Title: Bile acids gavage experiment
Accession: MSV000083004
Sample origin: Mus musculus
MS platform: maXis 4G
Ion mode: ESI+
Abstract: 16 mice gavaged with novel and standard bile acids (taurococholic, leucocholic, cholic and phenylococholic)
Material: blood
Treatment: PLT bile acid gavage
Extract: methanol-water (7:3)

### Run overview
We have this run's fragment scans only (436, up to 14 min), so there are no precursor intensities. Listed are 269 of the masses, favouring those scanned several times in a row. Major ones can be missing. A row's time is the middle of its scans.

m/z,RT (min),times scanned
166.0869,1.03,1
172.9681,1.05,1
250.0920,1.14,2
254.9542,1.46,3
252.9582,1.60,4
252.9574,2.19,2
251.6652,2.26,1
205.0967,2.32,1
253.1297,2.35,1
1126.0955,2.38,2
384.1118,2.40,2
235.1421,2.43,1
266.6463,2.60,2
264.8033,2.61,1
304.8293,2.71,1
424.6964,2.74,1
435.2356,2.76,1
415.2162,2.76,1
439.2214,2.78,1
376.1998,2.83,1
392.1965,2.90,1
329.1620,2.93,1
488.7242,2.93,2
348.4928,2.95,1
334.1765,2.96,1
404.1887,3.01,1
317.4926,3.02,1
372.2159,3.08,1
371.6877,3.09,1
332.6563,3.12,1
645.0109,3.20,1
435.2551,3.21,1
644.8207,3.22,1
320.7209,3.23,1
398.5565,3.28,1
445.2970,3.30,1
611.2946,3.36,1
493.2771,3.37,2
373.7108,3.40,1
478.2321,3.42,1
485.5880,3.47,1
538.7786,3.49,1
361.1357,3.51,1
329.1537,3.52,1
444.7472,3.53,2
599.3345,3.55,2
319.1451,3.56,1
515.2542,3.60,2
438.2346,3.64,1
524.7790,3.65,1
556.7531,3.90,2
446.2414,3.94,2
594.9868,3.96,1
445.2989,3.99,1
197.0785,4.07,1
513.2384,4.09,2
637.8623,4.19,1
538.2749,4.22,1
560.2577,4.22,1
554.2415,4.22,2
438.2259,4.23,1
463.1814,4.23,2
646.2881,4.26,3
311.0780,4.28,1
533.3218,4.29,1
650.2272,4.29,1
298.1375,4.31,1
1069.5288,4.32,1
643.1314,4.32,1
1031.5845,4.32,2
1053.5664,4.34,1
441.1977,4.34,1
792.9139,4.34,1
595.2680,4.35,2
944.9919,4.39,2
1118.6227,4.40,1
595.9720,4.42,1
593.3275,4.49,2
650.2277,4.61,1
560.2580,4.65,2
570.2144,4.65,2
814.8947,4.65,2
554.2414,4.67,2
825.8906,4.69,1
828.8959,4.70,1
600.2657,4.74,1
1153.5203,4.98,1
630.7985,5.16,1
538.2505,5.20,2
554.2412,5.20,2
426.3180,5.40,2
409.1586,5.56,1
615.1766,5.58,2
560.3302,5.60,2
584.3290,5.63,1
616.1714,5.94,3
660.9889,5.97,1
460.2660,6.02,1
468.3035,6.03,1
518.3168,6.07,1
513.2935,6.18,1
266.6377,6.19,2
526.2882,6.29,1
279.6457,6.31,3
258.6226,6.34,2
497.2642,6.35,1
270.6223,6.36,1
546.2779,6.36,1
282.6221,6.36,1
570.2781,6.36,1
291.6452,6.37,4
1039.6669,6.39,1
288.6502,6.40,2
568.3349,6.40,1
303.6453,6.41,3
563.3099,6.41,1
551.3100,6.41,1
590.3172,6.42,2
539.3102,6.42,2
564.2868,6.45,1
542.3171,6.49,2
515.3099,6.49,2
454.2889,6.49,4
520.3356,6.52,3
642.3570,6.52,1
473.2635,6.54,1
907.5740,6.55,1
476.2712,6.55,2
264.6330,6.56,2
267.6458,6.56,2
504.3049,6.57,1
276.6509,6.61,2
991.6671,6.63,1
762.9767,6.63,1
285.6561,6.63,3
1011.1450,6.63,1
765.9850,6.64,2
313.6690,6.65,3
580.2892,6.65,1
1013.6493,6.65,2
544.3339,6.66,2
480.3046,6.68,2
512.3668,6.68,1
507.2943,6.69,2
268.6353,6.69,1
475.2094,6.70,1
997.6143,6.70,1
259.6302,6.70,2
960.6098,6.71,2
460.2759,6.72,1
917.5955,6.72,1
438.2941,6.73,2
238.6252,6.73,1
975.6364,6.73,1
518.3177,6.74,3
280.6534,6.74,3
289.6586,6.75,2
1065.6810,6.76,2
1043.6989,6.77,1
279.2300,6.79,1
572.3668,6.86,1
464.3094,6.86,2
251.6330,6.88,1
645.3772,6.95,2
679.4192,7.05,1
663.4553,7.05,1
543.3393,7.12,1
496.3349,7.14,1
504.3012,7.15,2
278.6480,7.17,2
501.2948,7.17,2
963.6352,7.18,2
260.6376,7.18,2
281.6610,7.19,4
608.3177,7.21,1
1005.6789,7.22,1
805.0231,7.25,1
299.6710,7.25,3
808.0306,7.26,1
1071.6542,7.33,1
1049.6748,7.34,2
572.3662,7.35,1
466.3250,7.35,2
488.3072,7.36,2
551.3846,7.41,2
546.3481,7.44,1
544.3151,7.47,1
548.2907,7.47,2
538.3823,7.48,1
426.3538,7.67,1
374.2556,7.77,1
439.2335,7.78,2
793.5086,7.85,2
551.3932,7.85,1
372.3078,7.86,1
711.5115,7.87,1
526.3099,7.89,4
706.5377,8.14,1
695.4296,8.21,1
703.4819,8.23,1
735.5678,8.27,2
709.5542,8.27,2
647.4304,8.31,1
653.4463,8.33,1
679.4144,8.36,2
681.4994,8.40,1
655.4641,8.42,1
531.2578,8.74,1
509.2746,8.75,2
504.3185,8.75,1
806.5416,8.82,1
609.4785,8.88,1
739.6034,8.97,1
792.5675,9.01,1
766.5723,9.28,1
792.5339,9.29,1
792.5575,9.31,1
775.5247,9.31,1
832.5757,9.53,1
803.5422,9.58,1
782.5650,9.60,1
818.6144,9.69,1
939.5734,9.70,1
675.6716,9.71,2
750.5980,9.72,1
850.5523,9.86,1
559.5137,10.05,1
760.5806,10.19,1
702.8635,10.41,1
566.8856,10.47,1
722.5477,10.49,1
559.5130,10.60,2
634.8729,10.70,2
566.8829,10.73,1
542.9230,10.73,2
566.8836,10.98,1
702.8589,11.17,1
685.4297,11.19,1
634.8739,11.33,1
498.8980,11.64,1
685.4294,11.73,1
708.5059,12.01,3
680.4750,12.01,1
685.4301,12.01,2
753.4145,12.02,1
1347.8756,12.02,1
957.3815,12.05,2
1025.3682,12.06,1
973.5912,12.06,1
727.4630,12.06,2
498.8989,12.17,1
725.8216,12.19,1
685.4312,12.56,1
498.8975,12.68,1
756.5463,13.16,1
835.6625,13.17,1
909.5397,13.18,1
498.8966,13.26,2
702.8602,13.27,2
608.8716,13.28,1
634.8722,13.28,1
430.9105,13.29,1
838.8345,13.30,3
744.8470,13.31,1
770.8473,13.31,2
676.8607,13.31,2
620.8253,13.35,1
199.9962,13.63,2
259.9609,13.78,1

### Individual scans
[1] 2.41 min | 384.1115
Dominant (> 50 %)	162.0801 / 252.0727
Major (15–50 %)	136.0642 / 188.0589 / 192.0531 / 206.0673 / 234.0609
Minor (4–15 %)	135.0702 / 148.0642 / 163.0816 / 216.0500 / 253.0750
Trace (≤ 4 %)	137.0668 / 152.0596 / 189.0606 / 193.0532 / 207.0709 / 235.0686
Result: C14H17N5O8, seen as [M+H]+. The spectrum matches S-N6-succinyladenosine, C1(O)C(CO)OC(n2cnc3c(NC(CC(=O)O)C(=O)O)ncnc32)C1O (MSI level 2). Belongs to Purine nucleosides.
Peak assignments:
- 136.0642 = C7H8N2O+•
- 148.0642 = C8H8N2O+•
- 188.0589 = C10H8N2O2+•
- 192.0531 = C9H8N2O3+•
- 206.0673 = C8H8N5O2+
- 234.0609 = C8H12NO7+
- 252.0727 = C9H10N5O4+ (piece *n1cnc2c(NC(CC(=O)O)C(=O)O)ncnc21)

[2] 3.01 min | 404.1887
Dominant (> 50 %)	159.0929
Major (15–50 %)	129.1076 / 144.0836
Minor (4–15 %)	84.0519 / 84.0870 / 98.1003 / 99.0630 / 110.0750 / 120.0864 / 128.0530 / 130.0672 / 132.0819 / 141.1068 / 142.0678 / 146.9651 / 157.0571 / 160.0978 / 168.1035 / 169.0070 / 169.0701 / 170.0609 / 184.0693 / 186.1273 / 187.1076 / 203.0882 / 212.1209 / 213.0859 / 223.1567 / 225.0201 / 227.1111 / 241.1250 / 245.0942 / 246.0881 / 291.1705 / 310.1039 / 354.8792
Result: Ion C19H26N5O5+, likely [M+H]+ of C19H25N5O5; structure open. A better scan would help confirm this.
Peak assignments:
- 132.0819 = C9H10N+
- 159.0929 = C10H11N2+
- 170.0609 = C11H8NO+
- 186.1273 = C13H16N+
- 187.1076 = C8H15N2O3+
- 245.0942 = C16H11N3+•
- 246.0881 = C12H12N3O3+
- 291.1705 = C16H23N2O3+
Possible structures for C19H25N5O5 [M+H]+ (probability):
- CC(N)C(=O)NC(C)C(=O)NC(Cc1c[nH]c2ccccc12)C(=O)NCC(=O)O (in silico), p=0.16
- not listed, p=0.84

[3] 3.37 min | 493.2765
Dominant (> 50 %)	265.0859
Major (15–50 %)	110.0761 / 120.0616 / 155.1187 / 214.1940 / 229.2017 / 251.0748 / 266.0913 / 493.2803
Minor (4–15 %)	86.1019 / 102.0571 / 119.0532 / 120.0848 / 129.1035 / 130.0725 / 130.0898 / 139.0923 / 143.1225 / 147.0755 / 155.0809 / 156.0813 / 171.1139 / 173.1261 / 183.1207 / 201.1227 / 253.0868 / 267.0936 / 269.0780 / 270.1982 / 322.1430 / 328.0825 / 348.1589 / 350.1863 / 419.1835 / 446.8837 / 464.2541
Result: [M+H]+ of C28H36N4O4; a weak lead is O=C1C2c3cc(ccc3OC2c2ccc(O)cc2)C2CC(O)=NCCCN1CCCCNCCCN2 or something close to it. A better scan would help confirm this.
Peak assignments:
- 155.0809 = C7H11N2O2+
- 155.1187 = C8H15N2O+
- 156.0813 = C11H10N+
- 171.1139 = C8H15N2O2+
- 201.1227 = C9H17N2O3+
- 229.2017 = C11H25N4O+
- 253.0868 = C16H13O3+
- 265.0859 = C17H13O3+
- 322.1430 = C18H18N4O2+•
- 350.1863 = C21H24N3O2+
- 464.2541 = C27H34N3O4+ (loss of CH3N)
- 493.2803 = C28H37N4O4+ (precursor)
Possible structures for C28H36N4O4 [M+H]+ (probability):
- O=C1C2c3cc(ccc3OC2c2ccc(O)cc2)C2CC(O)=NCCCN1CCCCNCCCN2, p=0.31
- O=C1CC2NCCCNCCCCN(CCCN1)C(=O)C=Cc1ccc(O)c(c1)Oc1ccc2cc1, p=0.11
- O=C1CC2NCCCNCCCCN(CCCN1)C(=O)C1c3c(cccc32)OC1c1ccc(O)cc1, p=0.10
- O=C1CC2NCCCCNCCCN(CCCN1)C(=O)C1c3cc2ccc3OC1c1ccc(O)cc1, p=0.05
- not listed, p=0.43

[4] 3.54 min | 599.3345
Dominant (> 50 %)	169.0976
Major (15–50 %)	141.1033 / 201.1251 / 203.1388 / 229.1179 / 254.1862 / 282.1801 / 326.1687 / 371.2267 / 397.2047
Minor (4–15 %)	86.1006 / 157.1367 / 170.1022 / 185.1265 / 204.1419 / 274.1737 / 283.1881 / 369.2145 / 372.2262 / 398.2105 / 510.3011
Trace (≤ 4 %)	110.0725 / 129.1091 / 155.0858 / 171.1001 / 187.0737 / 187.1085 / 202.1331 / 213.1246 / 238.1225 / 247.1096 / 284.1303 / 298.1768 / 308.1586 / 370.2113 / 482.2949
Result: Ion C27H47N6O9+, likely [M+H]+ of C27H46N6O9; structure open. Likely class: Polypeptides.
Peak assignments:
- 141.1033 = C7H13N2O+
- 169.0976 = C8H13N2O2+
- 203.1388 = C9H19N2O3+
- 229.1179 = C10H17N2O4+
- 254.1862 = C13H24N3O2+
- 282.1801 = C12H22N6O2+•
- 283.1881 = C12H23N6O2+
- 369.2145 = C17H29N4O5+
- 397.2047 = C13H29N6O8+

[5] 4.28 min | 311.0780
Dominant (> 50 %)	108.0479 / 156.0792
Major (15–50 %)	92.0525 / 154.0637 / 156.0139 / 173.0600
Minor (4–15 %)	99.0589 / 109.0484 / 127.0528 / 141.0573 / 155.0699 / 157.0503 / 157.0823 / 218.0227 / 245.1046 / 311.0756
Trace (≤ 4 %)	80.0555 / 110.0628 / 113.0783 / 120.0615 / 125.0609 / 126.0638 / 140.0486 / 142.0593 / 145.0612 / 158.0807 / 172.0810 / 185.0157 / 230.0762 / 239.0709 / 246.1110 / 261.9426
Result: Level 2: Sulfadimethoxine | C12H14N4O4S | [M+H]+ | COc1cc(NS(=O)(=O)c2ccc(N)cc2)nc(OC)n1 Could also be Sulfadoxine (COc1ncnc(NS(=O)(=O)c2ccc(N)cc2)c1OC). (Benzenoids / Benzene and substituted derivatives).
Peak assignments:
- 92.0525 = C3H10NS+
- 108.0479 = C3H10NOS+
- 141.0573 = C10H7N+•
- 154.0637 = C8H10O3+•
- 218.0227 = C6H8N3O4S+ (loss of C6H7N)
- 245.1046 = C12H13N4O2+ (loss of H2O2S)

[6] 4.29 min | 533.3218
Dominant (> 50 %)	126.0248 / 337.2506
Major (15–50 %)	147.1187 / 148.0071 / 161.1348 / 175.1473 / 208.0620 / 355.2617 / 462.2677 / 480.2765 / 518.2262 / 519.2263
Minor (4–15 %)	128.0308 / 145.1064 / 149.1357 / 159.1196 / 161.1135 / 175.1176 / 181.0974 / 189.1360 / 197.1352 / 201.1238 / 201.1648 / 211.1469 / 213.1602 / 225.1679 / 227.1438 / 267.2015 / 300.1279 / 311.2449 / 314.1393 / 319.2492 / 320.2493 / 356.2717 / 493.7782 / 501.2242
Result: Ion C26H49N2O7S+, likely [M+NH4]+ of C26H45NO7S; structure open.

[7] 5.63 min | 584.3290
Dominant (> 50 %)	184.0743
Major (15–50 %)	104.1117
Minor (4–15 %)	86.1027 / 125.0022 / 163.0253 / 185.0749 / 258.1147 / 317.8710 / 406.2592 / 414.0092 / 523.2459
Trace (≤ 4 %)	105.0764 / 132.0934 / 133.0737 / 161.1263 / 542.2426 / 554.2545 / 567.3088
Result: Probably PC 22:5, C30H50NO8P, as [M+H]+. A better scan would help confirm this.
Peak assignments:
- 184.0743 = C5H15NO4P+
- 406.2592 = C23H36NO5+

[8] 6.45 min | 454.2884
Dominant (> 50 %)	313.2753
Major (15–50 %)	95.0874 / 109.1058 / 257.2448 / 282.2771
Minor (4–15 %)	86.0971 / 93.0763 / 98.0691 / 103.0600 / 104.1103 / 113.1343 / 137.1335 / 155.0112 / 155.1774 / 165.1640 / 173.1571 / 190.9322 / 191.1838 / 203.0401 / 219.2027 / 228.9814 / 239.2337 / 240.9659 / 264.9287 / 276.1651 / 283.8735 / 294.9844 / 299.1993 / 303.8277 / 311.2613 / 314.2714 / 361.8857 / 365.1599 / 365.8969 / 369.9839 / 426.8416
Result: LPE 16:0, C21H44NO7P, [M+H]+; lysophosphatidylethanolamine by its class-specific fragments.
Peak assignments:
- 137.1335 = C10H17+
- 155.0112 = C3H8O5P+
- 165.1640 = C12H21+
- 299.1993 = C13H32O5P+

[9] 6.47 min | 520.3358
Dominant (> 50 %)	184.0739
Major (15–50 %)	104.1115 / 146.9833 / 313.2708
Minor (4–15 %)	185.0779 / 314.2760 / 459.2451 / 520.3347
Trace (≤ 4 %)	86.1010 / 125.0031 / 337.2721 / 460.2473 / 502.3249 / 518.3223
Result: Ion C26H51NO7P+, likely [M+H]+ of C26H50NO7P; structure open. Likely class: Glycerophospholipids. A better scan would help confirm this.
Peak assignments:
- 184.0739 = C5H15NO4P+
- 520.3347 = C26H51NO7P+ (precursor)

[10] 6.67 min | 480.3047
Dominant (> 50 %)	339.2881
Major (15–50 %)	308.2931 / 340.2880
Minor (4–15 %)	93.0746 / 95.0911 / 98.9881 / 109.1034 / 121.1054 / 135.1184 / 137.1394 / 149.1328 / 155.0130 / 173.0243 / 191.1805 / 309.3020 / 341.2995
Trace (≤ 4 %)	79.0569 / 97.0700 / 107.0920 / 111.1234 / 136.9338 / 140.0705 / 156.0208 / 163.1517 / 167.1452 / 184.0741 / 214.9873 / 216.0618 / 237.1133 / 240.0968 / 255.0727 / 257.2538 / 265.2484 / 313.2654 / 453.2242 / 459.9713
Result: Fragments are those of a lysophosphatidylethanolamine. Mass fits LPE 18:1, C23H46NO7P, as [M+H]+.
Peak assignments:
- 149.1328 = C11H17+
- 191.1805 = C14H23+

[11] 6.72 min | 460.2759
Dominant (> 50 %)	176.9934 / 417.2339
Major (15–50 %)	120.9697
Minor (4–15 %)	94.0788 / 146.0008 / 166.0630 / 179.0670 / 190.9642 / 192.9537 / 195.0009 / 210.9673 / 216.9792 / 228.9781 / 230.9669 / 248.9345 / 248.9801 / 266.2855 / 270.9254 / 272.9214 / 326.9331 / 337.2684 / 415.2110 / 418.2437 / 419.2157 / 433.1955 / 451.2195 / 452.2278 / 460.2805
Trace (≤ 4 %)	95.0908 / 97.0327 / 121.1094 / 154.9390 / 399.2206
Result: Tentatively the lipid LPE O-16:1 (C21H44NO6P, [M+Na]+).
Peak assignments:
- 146.0008 = C4H5NO3P+
- 176.9934 = C3H7NaO5P+
- 266.2855 = C18H36N+
- 460.2805 = C21H44NNaO6P+ (precursor)

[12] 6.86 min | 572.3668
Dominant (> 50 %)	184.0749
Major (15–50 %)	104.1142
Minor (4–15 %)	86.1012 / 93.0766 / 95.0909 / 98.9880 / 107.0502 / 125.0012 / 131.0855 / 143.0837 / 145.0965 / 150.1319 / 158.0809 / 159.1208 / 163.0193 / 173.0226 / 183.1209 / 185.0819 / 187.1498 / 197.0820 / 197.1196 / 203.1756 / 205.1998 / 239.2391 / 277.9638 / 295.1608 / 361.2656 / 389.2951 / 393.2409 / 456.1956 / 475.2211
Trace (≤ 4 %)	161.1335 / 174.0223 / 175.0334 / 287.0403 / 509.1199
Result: Ion C30H55NO7P+, likely [M+H]+ of C30H54NO7P; structure open.

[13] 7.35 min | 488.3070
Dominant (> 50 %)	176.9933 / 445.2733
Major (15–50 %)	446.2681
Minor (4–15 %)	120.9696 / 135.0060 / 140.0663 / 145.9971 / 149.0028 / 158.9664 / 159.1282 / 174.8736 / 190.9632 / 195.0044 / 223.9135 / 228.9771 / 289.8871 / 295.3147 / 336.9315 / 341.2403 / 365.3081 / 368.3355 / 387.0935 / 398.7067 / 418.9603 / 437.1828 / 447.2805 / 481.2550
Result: Ion C23H48NNaO6P+, likely [M+Na]+ of C23H48NO6P; structure open.

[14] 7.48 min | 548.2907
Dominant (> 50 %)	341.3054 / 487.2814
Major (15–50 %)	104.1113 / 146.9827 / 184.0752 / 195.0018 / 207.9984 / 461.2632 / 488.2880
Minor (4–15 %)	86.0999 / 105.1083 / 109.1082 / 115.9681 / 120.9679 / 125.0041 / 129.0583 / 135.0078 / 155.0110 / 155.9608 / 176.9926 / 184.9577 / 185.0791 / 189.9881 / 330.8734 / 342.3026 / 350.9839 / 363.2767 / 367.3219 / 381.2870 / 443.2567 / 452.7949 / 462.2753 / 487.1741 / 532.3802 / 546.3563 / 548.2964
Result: Tentatively the lipid LPS 18:0 (C24H48NO9P, [M+Na]+).
Peak assignments:
- 120.9679 = C2H2O4P+
- 146.9827 = C2H5NaO4P+
- 176.9926 = C3H7NaO5P+
- 184.0752 = C12H10NO+
- 189.9881 = C3H6NNaO5P+
- 207.9984 = C3H8NNaO6P+
- 341.3054 = C21H41O3+
- 367.3219 = C23H43O3+
- 443.2567 = C23H40O6P+
- 487.2814 = C23H45NaO7P+ (loss of CH3NO2)
- 548.2964 = C24H48NNaO9P+ (precursor)

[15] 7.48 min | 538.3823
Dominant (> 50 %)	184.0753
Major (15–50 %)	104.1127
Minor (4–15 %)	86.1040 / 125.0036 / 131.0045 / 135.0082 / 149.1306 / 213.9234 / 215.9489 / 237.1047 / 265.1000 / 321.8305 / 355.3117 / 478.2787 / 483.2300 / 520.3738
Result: Ion C27H57NO7P+, likely [M+H]+ of C27H56NO7P; structure open. A better scan would help confirm this.
Peak assignments:
- 184.0753 = C12H10NO+
- 265.1000 = C14H18O3P+

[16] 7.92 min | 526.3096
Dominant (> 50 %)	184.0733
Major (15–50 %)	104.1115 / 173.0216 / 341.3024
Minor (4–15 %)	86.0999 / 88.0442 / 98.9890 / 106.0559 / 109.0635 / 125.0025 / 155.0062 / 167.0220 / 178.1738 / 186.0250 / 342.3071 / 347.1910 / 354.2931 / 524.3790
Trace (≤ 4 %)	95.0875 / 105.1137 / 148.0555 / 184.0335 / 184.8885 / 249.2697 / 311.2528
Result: Tentatively the lipid LPS 18:0 (C24H48NO9P, [M+H]+). A better scan would help confirm this.
Peak assignments:
- 173.0216 = C3H10O6P+
- 184.0733 = C5H15NO4P+

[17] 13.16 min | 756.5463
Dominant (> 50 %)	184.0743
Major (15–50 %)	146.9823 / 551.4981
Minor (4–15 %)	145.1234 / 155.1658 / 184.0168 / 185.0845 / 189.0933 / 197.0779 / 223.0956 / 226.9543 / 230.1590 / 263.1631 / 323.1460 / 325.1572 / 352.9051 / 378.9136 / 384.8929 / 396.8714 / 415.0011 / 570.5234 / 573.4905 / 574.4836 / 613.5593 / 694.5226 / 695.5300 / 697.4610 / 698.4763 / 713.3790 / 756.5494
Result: Probably PC 34:3, C42H78NO8P, as [M+H]+.
Peak assignments:
- 145.1234 = C8H17O2+
- 184.0168 = C7H7NO3P+
- 184.0743 = C5H15NO4P+
- 325.1572 = C17H26O4P+
- 573.4905 = C37H65O4+
- 574.4836 = C36H64NO4+
- 698.4763 = C38H69NO8P+ (loss of C4H10)
- 756.5494 = C42H79NO8P+ (precursor)

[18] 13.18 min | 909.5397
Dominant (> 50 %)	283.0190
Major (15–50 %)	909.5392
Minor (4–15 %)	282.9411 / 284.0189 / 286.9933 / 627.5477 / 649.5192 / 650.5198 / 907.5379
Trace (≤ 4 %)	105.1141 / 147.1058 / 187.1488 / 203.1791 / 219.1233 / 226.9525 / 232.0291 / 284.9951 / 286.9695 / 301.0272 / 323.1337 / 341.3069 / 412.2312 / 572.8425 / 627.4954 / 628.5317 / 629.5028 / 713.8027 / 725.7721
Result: Tentatively the lipid PI 38:4 (C47H83O13P, [M+Na]+).
Peak assignments:
- 283.0190 = C6H13NaO9P+
- 286.9933 = C8H9NaO8P+
- 909.5392 = C47H83NaO13P+ (precursor)

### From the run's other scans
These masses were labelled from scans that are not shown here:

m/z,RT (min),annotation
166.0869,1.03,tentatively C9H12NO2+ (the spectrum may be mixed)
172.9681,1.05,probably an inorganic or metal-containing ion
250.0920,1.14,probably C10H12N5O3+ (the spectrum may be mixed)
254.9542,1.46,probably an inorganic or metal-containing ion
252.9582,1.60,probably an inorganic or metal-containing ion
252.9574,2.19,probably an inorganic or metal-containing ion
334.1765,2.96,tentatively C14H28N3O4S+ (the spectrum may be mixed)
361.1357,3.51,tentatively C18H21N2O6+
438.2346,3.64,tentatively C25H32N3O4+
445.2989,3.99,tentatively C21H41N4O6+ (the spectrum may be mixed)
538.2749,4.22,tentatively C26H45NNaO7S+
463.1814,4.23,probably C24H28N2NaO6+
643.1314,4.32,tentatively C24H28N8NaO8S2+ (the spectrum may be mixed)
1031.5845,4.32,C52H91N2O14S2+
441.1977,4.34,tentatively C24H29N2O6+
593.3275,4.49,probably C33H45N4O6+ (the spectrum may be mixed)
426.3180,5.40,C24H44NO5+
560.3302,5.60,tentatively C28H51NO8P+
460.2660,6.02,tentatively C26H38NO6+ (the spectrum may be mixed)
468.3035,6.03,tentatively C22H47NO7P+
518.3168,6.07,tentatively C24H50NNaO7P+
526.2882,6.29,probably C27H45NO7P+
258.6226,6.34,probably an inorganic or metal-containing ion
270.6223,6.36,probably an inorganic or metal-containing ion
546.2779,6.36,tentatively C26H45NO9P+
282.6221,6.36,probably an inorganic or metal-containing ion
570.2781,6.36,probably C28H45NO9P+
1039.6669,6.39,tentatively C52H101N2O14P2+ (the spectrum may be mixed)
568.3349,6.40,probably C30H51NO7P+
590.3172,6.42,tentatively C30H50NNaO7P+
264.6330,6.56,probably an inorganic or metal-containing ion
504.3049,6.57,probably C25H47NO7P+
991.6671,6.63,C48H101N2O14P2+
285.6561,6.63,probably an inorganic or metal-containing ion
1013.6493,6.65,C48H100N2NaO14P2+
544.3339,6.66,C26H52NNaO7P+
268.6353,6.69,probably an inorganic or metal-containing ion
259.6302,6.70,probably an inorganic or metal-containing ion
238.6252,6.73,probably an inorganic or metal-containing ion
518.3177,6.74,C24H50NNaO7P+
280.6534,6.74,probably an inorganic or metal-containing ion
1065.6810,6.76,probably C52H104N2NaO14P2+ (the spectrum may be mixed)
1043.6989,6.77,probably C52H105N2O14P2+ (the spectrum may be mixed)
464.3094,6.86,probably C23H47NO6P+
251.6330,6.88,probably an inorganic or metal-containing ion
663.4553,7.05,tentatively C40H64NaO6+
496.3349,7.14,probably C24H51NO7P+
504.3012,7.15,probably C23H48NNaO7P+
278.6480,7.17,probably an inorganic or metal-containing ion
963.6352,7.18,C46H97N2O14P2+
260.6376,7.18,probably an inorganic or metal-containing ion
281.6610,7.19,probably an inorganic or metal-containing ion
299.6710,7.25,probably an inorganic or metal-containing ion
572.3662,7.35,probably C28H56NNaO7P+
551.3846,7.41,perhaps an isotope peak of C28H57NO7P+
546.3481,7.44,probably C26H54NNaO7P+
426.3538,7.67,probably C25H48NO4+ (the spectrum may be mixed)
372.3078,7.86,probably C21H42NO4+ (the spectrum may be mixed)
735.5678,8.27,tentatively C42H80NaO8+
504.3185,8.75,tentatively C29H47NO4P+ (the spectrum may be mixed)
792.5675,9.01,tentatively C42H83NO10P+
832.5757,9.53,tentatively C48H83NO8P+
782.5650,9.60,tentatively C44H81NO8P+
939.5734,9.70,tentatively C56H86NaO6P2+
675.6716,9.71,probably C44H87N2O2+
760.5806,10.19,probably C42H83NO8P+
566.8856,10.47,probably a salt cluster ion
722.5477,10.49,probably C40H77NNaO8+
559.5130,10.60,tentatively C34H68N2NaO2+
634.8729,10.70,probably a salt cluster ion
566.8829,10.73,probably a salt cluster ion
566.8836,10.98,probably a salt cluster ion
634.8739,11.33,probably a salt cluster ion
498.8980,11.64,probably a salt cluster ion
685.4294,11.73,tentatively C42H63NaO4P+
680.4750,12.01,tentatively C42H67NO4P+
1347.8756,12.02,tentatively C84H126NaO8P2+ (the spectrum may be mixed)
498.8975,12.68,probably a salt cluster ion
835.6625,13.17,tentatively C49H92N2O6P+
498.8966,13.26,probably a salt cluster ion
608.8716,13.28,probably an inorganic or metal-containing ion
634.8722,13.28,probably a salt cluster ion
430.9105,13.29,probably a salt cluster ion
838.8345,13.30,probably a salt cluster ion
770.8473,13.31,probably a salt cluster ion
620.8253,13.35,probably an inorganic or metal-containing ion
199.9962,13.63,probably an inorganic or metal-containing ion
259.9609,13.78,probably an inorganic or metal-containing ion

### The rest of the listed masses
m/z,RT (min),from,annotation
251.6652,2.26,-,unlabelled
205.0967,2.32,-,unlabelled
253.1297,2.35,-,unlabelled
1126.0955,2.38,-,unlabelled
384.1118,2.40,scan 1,"putatively S-N6-succinyladenosine, C14H17N5O8 [M+H]+"
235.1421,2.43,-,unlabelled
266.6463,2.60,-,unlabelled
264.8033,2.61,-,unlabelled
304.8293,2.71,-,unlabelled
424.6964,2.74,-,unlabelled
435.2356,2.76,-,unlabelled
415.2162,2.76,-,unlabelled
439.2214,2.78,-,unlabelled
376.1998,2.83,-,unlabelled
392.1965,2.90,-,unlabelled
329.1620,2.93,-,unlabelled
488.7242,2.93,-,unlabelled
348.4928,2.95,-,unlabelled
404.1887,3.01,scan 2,probably C19H25N5O5 [M+H]+
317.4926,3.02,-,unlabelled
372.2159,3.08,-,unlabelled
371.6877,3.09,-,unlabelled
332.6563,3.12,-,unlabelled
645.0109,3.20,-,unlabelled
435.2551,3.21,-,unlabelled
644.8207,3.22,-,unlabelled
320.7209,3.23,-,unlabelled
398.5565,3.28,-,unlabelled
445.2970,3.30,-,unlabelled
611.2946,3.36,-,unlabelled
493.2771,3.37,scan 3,"tentatively O=C1C2c3cc(ccc3OC2c2ccc(O)cc2)C2CC(O)=NCCCN1CCCCNCCCN2 or an isomer, C28H36N4O4 [M+H]+"
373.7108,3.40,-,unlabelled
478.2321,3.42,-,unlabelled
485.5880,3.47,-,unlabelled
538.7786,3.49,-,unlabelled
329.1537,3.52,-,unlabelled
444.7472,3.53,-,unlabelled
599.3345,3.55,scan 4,probably C27H46N6O9 [M+H]+
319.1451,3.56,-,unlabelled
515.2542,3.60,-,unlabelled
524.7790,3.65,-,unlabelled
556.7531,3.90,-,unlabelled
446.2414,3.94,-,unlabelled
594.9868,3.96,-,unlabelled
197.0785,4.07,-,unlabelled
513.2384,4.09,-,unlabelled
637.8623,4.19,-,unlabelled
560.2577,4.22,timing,probably [M+2Na-H]+ of the molecule that gives 533.3218 (C26H45NO7S)
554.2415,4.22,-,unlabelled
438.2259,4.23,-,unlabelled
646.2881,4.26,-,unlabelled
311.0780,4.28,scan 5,"putatively Sulfadimethoxine or an isomer, C12H14N4O4S [M+H]+, often an added standard"
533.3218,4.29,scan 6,probably C26H45NO7S [M+NH4]+
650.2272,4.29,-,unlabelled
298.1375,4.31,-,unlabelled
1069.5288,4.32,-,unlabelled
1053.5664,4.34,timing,probably [2M+Na]+ of the molecule that gives 533.3218 (C26H45NO7S)
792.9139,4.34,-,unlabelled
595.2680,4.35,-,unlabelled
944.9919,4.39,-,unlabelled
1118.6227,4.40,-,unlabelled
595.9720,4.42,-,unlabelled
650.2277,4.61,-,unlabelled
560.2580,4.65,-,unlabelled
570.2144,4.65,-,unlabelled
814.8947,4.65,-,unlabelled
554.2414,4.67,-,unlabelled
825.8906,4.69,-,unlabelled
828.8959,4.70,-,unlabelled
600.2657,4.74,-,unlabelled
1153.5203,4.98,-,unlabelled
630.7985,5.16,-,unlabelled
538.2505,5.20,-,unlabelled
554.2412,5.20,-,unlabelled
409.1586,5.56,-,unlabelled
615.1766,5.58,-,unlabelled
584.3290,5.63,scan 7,"likely PC 22:5, C30H50NO8P [M+H]+"
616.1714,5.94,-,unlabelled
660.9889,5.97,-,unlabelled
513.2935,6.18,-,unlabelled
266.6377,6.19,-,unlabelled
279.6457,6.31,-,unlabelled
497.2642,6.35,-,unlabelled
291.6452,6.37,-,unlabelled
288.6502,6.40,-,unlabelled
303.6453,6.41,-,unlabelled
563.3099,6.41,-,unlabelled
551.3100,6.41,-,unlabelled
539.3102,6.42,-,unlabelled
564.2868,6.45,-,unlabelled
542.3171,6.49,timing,probably [M+Na]+ of the molecule that gives 520.3356 (C26H50NO7P)
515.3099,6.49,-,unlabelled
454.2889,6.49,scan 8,"LPE 16:0, C21H44NO7P [M+H]+"
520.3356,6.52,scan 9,probably C26H50NO7P [M+H]+
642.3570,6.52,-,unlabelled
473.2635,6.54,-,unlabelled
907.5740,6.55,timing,probably [2M+H]+ of the molecule that gives 454.2889 (LPE 16:0)
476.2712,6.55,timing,probably [M+Na]+ of the molecule that gives 454.2889 (LPE 16:0)
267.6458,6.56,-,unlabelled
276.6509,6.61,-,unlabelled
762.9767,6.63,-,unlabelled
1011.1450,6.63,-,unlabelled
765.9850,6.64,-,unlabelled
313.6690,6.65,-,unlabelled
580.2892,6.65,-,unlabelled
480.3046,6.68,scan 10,"LPE 18:1, C23H46NO7P [M+H]+"
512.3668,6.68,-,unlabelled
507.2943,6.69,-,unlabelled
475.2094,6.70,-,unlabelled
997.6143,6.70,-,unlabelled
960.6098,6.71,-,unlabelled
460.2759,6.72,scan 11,"tentatively LPE O-16:1, C21H44NO6P [M+Na]+"
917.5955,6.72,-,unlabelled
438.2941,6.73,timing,probably [M+H]+ of the molecule that gives 460.2759 (tentatively LPE O-16:1)
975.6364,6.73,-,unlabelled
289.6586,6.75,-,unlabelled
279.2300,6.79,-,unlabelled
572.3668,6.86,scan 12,probably C30H54NO7P [M+H]+
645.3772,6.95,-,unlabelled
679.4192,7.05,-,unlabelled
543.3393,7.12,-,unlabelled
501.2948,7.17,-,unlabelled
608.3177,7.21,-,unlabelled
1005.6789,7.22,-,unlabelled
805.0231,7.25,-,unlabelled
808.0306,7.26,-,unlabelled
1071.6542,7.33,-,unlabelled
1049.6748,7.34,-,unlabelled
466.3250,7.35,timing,probably [M+H]+ of the molecule that gives 488.3072 (C23H48NO6P)
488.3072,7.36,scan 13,probably C23H48NO6P [M+Na]+
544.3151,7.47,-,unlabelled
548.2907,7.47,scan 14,"tentatively LPS 18:0, C24H48NO9P [M+Na]+"
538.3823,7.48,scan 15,probably C27H56NO7P [M+H]+
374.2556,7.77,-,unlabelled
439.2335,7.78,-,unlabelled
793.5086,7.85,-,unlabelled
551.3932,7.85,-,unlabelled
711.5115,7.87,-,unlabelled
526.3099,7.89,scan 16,"tentatively LPS 18:0, C24H48NO9P [M+H]+"
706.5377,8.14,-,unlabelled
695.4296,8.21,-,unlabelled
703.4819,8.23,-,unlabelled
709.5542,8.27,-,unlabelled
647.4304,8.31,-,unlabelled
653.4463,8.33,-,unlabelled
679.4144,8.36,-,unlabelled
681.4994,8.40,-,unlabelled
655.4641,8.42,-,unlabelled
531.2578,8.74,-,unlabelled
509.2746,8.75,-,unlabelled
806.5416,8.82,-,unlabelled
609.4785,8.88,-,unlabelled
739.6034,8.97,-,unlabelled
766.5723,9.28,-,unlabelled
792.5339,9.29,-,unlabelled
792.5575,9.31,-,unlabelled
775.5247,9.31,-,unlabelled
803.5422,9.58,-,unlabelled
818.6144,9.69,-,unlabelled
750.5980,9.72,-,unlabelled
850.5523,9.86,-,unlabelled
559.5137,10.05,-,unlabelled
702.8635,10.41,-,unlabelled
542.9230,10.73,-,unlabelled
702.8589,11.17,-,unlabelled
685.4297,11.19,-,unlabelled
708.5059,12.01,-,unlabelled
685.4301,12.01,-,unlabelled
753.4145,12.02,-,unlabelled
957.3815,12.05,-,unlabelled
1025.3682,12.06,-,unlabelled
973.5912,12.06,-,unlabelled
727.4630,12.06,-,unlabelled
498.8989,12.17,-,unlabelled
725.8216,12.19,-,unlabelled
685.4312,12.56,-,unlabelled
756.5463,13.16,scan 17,"likely PC 34:3, C42H78NO8P [M+H]+"
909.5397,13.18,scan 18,"tentatively PI 38:4, C47H83O13P [M+Na]+"
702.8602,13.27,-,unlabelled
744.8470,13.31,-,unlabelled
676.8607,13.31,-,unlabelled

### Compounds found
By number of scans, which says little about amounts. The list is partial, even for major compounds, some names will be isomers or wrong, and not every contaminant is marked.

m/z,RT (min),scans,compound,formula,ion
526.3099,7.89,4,tentatively LPS 18:0,C24H48NO9P,[M+H]+
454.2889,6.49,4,LPE 16:0,C21H44NO7P,[M+H]+
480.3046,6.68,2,LPE 18:1,C23H46NO7P,[M+H]+
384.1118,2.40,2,putatively S-N6-succinyladenosine,C14H17N5O8,[M+H]+
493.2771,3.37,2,tentatively O=C1C2c3cc(ccc3OC2c2ccc(O)cc2)C2CC(O)=NCCCN1CCCCNCCCN2 or an isomer,C28H36N4O4,[M+H]+
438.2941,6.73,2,tentatively LPE O-16:1,C21H44NO6P,probably [M+H]+
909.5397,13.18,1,tentatively PI 38:4,C47H83O13P,[M+Na]+
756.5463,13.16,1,likely PC 34:3,C42H78NO8P,[M+H]+
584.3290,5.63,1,likely PC 22:5,C30H50NO8P,[M+H]+
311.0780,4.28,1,"putatively Sulfadimethoxine or an isomer, often an added standard",C12H14N4O4S,[M+H]+